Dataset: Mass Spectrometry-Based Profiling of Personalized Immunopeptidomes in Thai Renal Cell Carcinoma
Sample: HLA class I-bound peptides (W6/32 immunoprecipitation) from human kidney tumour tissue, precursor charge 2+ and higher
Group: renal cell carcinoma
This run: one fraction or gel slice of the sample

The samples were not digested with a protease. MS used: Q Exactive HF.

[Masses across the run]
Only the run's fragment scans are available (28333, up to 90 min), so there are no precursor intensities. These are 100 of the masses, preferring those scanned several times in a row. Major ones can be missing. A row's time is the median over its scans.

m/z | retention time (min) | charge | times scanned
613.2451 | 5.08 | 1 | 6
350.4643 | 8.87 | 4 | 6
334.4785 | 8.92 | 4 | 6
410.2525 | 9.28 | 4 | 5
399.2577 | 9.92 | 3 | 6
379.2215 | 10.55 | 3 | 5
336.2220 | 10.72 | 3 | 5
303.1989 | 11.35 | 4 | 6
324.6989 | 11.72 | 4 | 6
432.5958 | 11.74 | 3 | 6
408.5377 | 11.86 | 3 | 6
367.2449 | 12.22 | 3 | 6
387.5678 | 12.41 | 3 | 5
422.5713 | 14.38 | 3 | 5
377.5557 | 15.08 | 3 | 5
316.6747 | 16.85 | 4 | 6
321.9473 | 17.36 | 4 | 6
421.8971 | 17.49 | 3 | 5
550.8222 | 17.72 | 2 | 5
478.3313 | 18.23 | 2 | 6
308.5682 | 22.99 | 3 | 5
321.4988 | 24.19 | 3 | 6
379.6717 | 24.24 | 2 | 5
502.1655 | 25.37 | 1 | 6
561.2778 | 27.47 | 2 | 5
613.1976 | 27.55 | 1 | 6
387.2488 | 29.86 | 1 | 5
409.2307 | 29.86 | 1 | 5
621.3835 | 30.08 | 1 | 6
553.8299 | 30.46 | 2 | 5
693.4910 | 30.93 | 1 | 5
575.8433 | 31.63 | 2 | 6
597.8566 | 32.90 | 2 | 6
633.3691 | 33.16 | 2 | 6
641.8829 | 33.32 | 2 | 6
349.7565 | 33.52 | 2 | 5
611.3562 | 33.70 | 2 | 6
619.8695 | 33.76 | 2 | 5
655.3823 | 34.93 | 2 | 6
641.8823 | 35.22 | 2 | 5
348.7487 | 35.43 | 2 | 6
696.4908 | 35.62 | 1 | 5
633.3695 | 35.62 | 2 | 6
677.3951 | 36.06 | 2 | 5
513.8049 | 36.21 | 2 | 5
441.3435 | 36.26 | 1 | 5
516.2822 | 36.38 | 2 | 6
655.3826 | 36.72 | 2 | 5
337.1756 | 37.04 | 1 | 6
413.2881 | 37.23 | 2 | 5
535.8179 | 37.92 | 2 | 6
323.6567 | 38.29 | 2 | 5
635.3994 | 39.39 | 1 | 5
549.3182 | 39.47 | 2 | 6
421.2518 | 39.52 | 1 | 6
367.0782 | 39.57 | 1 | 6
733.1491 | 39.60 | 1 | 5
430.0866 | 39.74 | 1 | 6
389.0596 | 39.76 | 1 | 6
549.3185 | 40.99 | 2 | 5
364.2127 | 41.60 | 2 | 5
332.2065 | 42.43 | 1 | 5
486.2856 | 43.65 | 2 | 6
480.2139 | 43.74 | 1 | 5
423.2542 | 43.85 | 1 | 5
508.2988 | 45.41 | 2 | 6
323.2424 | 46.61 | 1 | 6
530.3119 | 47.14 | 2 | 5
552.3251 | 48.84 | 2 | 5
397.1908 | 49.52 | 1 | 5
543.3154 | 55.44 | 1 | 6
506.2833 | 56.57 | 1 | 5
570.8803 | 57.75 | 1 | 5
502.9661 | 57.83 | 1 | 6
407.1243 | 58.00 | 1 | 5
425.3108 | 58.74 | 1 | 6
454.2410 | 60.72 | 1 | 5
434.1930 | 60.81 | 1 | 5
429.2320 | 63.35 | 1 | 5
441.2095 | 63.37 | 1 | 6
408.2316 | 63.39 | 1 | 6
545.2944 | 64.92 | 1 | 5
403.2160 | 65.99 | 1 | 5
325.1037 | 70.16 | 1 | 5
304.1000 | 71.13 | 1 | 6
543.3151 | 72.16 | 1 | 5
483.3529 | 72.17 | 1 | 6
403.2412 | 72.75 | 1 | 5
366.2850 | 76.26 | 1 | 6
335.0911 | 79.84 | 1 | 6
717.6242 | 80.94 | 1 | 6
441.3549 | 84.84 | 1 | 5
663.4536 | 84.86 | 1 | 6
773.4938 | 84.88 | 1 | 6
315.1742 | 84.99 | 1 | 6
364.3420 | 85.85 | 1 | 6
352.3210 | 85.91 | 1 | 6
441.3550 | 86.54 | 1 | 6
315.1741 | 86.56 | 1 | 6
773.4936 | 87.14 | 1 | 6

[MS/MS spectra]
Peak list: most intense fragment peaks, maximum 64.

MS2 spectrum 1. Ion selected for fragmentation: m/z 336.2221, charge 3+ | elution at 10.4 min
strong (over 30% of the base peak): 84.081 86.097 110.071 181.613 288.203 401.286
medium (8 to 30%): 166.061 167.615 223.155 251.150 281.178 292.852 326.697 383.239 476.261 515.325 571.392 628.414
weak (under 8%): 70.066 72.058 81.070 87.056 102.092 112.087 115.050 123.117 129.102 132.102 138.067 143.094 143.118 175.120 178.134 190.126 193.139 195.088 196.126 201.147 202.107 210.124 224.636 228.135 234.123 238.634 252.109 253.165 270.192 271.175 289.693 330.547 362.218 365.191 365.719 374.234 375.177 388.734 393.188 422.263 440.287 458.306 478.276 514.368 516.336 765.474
Top candidate: KLHGGILRI
Match probability: 0.99
From: Prolyl hydroxylase EGLN3 (EGLN3, Q9H6Z9)
Ions assigned: imm. K-NH3 = 84.081 | imm. L/I = 86.097 | int GG-CO = 87.056 | imm. H = 110.071 | imm. R-NH3 = 112.087 | int GG = 115.050 | y1 = 132.102 | b3-NH3(2+) = 181.613 | b3(2+) = 190.126 | int HG = 195.088 | y3(2+) = 201.147 | b4-NH3(2+) = 210.124 | int LH-CO = 223.155 | int GGI = 228.135 | b5-NH3(2+) = 238.634 | int LH = 251.150 | int HGG = 252.109 | y2-H2O = 270.192 | y2-NH3 = 271.175 | y2 = 288.203 | precursor-NH3(3+) = 330.547 | b3-NH3 = 362.218 | int LHGG = 365.191 | y7(2+) = 383.239 | y3 = 401.286 | b5-NH3 = 476.261 | y4 = 514.368 | y5 = 571.392 | y6 = 628.414 | y7 = 765.474

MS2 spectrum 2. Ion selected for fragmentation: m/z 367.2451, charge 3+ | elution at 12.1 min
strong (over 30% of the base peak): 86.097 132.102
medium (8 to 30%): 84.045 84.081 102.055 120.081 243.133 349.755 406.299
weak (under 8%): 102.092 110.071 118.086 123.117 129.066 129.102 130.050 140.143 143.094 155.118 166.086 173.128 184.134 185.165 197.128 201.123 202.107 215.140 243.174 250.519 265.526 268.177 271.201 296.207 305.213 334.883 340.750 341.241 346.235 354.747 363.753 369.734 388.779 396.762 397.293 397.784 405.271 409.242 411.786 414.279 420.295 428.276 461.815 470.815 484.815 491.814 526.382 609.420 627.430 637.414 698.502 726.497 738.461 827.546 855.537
Top candidate: KRLKTVLEL
Match probability: 0.99
From: Caprin-1 (CAPRIN1, Q14444)
Ions assigned: imm. E-H2O = 84.045 | imm. K-NH3 = 84.081 | imm. L/I = 86.097 | imm. E = 102.055 | y1 = 132.102 | int TV-CO = 173.128 | int TV = 201.123 | y2-H2O = 243.133 | b2-NH3 = 268.177 | b5-H2O(2+) = 305.213 | b6-H2O(2+) = 354.747 | b6(2+) = 363.753 | b7-NH3(2+) = 411.786 | b7(2+) = 420.295 | b8(2+) = 484.815 | b4 = 526.382 | b5-H2O = 609.420 | b5 = 627.430 | a6 = 698.502 | b6 = 726.497

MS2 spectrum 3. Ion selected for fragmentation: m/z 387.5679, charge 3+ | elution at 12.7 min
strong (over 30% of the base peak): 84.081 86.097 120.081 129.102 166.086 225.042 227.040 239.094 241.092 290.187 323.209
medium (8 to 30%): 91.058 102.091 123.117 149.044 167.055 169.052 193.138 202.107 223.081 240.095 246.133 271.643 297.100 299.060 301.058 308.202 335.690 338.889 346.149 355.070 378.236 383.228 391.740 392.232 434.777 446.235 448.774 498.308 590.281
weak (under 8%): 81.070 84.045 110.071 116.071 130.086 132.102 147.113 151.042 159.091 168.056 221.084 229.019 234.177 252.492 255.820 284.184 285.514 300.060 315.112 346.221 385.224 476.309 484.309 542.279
Top candidate: RRNDKIIVF
Match probability: 0.98
From: General transcription and DNA repair factor IIH helicase/translocase subunit XPB (ERCC3, P19447)
Ions assigned: imm. K-NH3 = 84.081 | imm. L/I = 86.097 | imm. F = 120.081 | y1 = 166.086 | b4(2+) = 271.643 | b5(2+) = 335.690 | y3 = 378.236 | b6-H2O(2+) = 383.228 | b6(2+) = 392.232 | b7(2+) = 448.774 | b8(2+) = 498.308 | b4 = 542.279

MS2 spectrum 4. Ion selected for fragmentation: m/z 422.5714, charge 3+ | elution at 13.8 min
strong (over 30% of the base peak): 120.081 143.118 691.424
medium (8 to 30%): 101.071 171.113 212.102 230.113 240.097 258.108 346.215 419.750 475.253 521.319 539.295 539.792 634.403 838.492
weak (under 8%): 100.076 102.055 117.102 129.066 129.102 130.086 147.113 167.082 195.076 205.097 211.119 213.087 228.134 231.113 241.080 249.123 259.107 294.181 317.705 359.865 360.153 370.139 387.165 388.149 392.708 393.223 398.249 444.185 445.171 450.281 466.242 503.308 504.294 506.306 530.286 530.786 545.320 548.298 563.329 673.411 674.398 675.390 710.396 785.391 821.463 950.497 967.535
Top candidate: AVQEFGLARFK
Match probability: 0.99
From: PRELI domain-containing protein 1, mitochondrial (PRELID1, Q9Y255)
Ions assigned: imm. Q = 101.071 | imm. E = 102.055 | imm. F = 120.081 | y1-H2O = 129.102 | y1-NH3 = 130.086 | a2 = 143.118 | y1 = 147.113 | b2 = 171.113 | int FG = 205.097 | int VQ = 228.134 | int QE-CO = 230.113 | int QE-H2O = 240.097 | int QE = 258.108 | y2 = 294.181 | y5(2+) = 317.705 | y6(2+) = 346.215 | int GLAR = 398.249 | y7(2+) = 419.750 | y3 = 450.281 | y4-H2O = 503.308 | y4-NH3 = 504.294 | y4 = 521.319 | y9-H2O(2+) = 539.295 | y9-NH3(2+) = 539.792 | y9(2+) = 548.298 | y5 = 634.403 | y6-NH3 = 674.398 | y6 = 691.424 | y7-NH3 = 821.463 | y7 = 838.492 | y8 = 967.535

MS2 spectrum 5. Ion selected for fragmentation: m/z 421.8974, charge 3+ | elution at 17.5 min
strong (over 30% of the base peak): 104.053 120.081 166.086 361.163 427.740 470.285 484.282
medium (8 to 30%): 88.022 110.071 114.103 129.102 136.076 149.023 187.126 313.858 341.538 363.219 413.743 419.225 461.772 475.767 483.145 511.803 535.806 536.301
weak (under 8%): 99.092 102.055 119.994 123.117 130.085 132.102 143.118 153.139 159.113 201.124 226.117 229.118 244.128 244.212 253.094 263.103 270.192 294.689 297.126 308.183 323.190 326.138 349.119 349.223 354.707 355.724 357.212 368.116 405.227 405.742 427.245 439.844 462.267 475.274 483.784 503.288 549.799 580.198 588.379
Top candidate: KRFRHELMF
Match probability: 0.99
From: Ubiquitin carboxyl-terminal hydrolase 33 (USP33, Q8TEY7)
Ions assigned: imm. E = 102.055 | imm. M = 104.053 | imm. H = 110.071 | imm. F = 120.081 | y1 = 166.086 | b4(2+) = 294.689 | y2 = 297.126 | b5-NH3(2+) = 354.707 | b5(2+) = 363.219 | b6-NH3(2+) = 419.225 | b6(2+) = 427.740 | b7-H2O(2+) = 475.274 | b7-NH3(2+) = 475.767 | b7(2+) = 484.282 | b8(2+) = 549.799

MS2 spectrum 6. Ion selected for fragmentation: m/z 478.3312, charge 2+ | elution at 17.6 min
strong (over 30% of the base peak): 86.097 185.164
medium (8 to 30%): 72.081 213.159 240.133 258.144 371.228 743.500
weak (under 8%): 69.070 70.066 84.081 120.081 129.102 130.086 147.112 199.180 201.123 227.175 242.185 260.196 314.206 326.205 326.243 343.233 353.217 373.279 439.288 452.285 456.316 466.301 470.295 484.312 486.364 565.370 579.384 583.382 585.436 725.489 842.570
Top candidate: IVGTVLIIK
Match probability: 0.99
From: HLA class II histocompatibility antigen, DP alpha 1 chain (HLA-DPA1, P20036)
Ions assigned: imm. V = 72.081 | imm. K-NH3 = 84.081 | imm. L/I = 86.097 | y1-H2O = 129.102 | y1-NH3 = 130.086 | y1 = 147.112 | a2 = 185.164 | int LI-CO = 199.180 | int TV = 201.123 | b2 = 213.159 | int LI = 227.175 | int VGT-H2O = 240.133 | a3 = 242.185 | int VGT = 258.144 | y2 = 260.196 | int TVL = 314.206 | int VLI = 326.243 | a4 = 343.233 | b4-H2O = 353.217 | b4 = 371.228 | y3 = 373.279 | b5-H2O = 452.285 | b5 = 470.295 | y4 = 486.364 | b6-H2O = 565.370 | b6 = 583.382 | y5 = 585.436 | y7-H2O = 725.489 | y7 = 743.500 | y8 = 842.570

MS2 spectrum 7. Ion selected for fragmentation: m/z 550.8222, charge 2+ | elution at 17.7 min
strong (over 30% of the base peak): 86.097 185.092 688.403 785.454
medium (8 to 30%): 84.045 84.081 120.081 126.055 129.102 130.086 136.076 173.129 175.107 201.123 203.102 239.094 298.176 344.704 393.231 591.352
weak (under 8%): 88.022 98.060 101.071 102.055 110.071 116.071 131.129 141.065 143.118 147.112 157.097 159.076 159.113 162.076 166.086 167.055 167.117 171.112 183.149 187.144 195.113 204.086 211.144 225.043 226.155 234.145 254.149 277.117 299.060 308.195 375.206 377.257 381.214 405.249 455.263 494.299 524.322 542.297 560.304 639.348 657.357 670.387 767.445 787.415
Top candidate: TTLPPPLFSK
Match probability: 0.99
From: GPI ethanolamine phosphate transferase 2, catalytic subunit (PIGG, Q5H8A4)
Ions assigned: imm. K-NH3 = 84.081 | imm. L/I = 86.097 | imm. F = 120.081 | y1-H2O = 129.102 | y1-NH3 = 130.086 | y1 = 147.112 | int PP-CO = 167.117 | a2 = 175.107 | int LP-CO = 183.149 | b2-H2O = 185.092 | int PP = 195.113 | b2 = 203.102 | int LP = 211.144 | y2 = 234.145 | b3-H2O = 298.176 | int LPP = 308.195 | y6(2+) = 344.704 | y3 = 381.214 | y7(2+) = 393.231 | int LPPP = 405.249 | int PPLF = 455.263 | y4 = 494.299 | int PPLFS = 542.297 | y5 = 591.352 | int PPPLFS = 639.348 | y6-H2O = 670.387 | y6 = 688.403 | y7-H2O = 767.445 | y7 = 785.454

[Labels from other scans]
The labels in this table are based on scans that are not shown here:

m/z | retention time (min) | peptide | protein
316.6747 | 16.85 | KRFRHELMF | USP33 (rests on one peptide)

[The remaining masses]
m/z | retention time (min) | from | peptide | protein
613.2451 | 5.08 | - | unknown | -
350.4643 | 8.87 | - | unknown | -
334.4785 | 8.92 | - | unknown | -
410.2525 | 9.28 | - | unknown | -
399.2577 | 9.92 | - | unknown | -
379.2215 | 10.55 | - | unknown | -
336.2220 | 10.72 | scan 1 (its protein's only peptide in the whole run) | KLHGGILRI | EGLN3 (rests on one peptide)
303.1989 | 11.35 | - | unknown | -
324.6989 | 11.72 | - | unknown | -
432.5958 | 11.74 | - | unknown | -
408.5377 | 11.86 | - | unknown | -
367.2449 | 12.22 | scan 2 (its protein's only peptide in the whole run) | KRLKTVLEL | CAPRIN1 (rests on one peptide)
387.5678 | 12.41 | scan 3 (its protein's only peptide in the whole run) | RRNDKIIVF | ERCC3 (rests on one peptide)
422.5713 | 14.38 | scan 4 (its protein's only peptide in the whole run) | AVQEFGLARFK | PRELID1 (rests on one peptide)
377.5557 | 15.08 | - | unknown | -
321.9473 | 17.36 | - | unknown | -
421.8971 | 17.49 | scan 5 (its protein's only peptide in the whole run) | KRFRHELMF | USP33 (rests on one peptide)
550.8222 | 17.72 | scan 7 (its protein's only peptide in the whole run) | TTLPPPLFSK | PIGG (rests on one peptide)
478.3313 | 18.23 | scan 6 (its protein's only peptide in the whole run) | IVGTVLIIK | HLA-DPA1 (rests on one peptide)
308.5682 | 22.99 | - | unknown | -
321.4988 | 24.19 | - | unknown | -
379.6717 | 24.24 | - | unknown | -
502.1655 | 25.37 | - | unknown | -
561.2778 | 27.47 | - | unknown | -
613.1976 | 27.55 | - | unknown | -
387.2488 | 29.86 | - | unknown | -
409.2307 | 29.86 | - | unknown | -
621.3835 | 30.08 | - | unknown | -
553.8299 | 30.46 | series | likely a PEG-type polymer or detergent, in a series 44.026 Da apart in neutral mass | -
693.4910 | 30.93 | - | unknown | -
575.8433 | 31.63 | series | likely a PEG-type polymer or detergent, in a series 44.026 Da apart in neutral mass | -
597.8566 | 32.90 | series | likely a PEG-type polymer or detergent, in a series 44.026 Da apart in neutral mass | -
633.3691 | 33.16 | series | likely a PEG-type polymer or detergent, in a series 44.026 Da apart in neutral mass | -
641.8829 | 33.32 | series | likely a PEG-type polymer or detergent, in a series 44.026 Da apart in neutral mass | -
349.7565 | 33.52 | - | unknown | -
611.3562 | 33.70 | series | likely a PEG-type polymer or detergent, in a series 44.026 Da apart in neutral mass | -
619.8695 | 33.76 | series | likely a PEG-type polymer or detergent, in a series 44.026 Da apart in neutral mass | -
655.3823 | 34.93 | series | likely a PEG-type polymer or detergent, in a series 44.026 Da apart in neutral mass | -
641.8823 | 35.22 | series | likely a PEG-type polymer or detergent, in a series 44.026 Da apart in neutral mass | -
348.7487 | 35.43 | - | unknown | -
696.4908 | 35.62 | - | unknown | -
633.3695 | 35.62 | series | likely a PEG-type polymer or detergent, in a series 44.026 Da apart in neutral mass | -
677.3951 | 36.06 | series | likely a PEG-type polymer or detergent, in a series 44.026 Da apart in neutral mass | -
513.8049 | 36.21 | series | likely a PEG-type polymer or detergent, in a series 44.026 Da apart in neutral mass | -
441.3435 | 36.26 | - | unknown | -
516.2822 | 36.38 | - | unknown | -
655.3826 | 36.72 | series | likely a PEG-type polymer or detergent, in a series 44.026 Da apart in neutral mass | -
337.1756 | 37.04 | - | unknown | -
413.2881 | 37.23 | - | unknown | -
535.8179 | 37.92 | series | likely a PEG-type polymer or detergent, in a series 44.026 Da apart in neutral mass | -
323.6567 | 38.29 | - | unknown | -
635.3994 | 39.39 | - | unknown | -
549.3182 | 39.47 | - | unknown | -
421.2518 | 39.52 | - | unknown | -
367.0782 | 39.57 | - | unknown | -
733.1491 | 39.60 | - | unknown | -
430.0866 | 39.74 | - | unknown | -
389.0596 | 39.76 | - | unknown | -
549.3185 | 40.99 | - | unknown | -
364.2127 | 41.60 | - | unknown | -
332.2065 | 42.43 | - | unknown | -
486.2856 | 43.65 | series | likely a PEG-type polymer or detergent, in a series 44.026 Da apart in neutral mass | -
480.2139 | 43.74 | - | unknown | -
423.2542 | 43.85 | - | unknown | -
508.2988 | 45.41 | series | likely a PEG-type polymer or detergent, in a series 44.026 Da apart in neutral mass | -
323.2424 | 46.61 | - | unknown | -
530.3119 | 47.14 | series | likely a PEG-type polymer or detergent, in a series 44.026 Da apart in neutral mass | -
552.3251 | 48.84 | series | likely a PEG-type polymer or detergent, in a series 44.026 Da apart in neutral mass | -
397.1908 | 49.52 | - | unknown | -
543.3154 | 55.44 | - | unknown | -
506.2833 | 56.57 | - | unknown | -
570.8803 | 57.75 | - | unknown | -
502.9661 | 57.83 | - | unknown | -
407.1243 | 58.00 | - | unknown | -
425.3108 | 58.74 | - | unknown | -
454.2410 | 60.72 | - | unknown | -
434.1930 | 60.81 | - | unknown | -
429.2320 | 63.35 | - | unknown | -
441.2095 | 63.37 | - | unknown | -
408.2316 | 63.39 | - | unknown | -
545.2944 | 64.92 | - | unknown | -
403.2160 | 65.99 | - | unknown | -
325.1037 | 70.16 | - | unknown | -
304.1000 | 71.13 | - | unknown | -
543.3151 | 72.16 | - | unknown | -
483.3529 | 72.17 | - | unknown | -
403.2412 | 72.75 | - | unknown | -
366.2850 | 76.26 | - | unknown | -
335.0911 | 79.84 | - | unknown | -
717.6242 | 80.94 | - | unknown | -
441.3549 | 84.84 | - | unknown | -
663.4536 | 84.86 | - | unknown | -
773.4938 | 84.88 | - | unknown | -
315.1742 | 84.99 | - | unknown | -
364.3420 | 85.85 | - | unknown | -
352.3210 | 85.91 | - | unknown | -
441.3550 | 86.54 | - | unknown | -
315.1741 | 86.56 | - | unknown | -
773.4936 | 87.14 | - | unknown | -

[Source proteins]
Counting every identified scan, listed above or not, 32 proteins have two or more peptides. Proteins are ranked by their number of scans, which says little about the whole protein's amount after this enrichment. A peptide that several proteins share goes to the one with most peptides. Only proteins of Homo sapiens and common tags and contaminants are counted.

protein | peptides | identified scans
Complement C3 (C3, P01024) | 2 | 7
Peptidyl-prolyl cis-trans isomerase FKBP9 (FKBP9, O95302) | 2 | 5
Exostosin-2 (EXT2, Q93063) | 2 | 5
Fibrinogen gamma chain (FGG, P02679) | 3 | 4
HLA class II histocompatibility antigen, DR alpha chain (HLA-DRA, P01903) | 2 | 4
Cofilin-1 (CFL1, P23528) | 3 | 3
Talin-1 (TLN1, Q9Y490) | 3 | 3
Serine/threonine-protein kinase Kist (UHMK1, Q8TAS1) | 3 | 3
Heat shock cognate 71 kDa protein (HSPA8, P11142) | 2 | 3
E3 ubiquitin-protein ligase HECTD1 (HECTD1, Q9ULT8) | 2 | 3
Transformation/transcription domain-associated protein (TRRAP, Q9Y4A5) | 2 | 3
Vimentin (VIM, P08670) | 2 | 3
PDZ domain-containing protein 11 (PDZD11, Q5EBL8) | 2 | 3
Actin, cytoplasmic 2 (ACTG1, P63261) (or a close relative) | 2 | 2
Histone H2A type 1-A (H2AC1, Q96QV6) (or a close relative) | 2 | 2
Heterogeneous nuclear ribonucleoprotein R (HNRNPR, O43390) | 2 | 2
E3 ubiquitin-protein ligase RNF213 (RNF213, Q63HN8) | 2 | 2
ATP-binding cassette sub-family G member 1 (ABCG1, P45844) | 2 | 2
Cytoplasmic dynein 2 heavy chain 1 (DYNC2H1, Q8NCM8) | 2 | 2
Epidermal growth factor receptor kinase substrate 8 (EPS8, Q12929) | 2 | 2
Bifunctional purine biosynthesis protein ATIC (ATIC, P31939) | 2 | 2
UDP-glucuronosyltransferase 2B7 (UGT2B7, P16662) | 2 | 2
Alpha-1-antichymotrypsin (SERPINA3, P01011) | 2 | 2
Oncostatin-M-specific receptor subunit beta (OSMR, Q99650) | 2 | 2
Histone-lysine N-methyltransferase ASH1L (ASH1L, Q9NR48) | 2 | 2
Ubiquitin-like FUBI-ribosomal protein eS30 fusion protein (FAU, P62861) | 2 | 2
Protein transport protein Sec23B (SEC23B, Q15437) | 2 | 2
Basement membrane-specific heparan sulfate proteoglycan core protein (HSPG2, P98160) | 2 | 2
Lysine--tRNA ligase (KARS1, Q15046) | 2 | 2
Protein unc-45 homolog A (UNC45A, Q9H3U1) | 2 | 2
C-X-C motif chemokine 13 (CXCL13, O43927) | 2 | 2
Mortality factor 4-like protein 1 (MORF4L1, Q9UBU8) | 2 | 2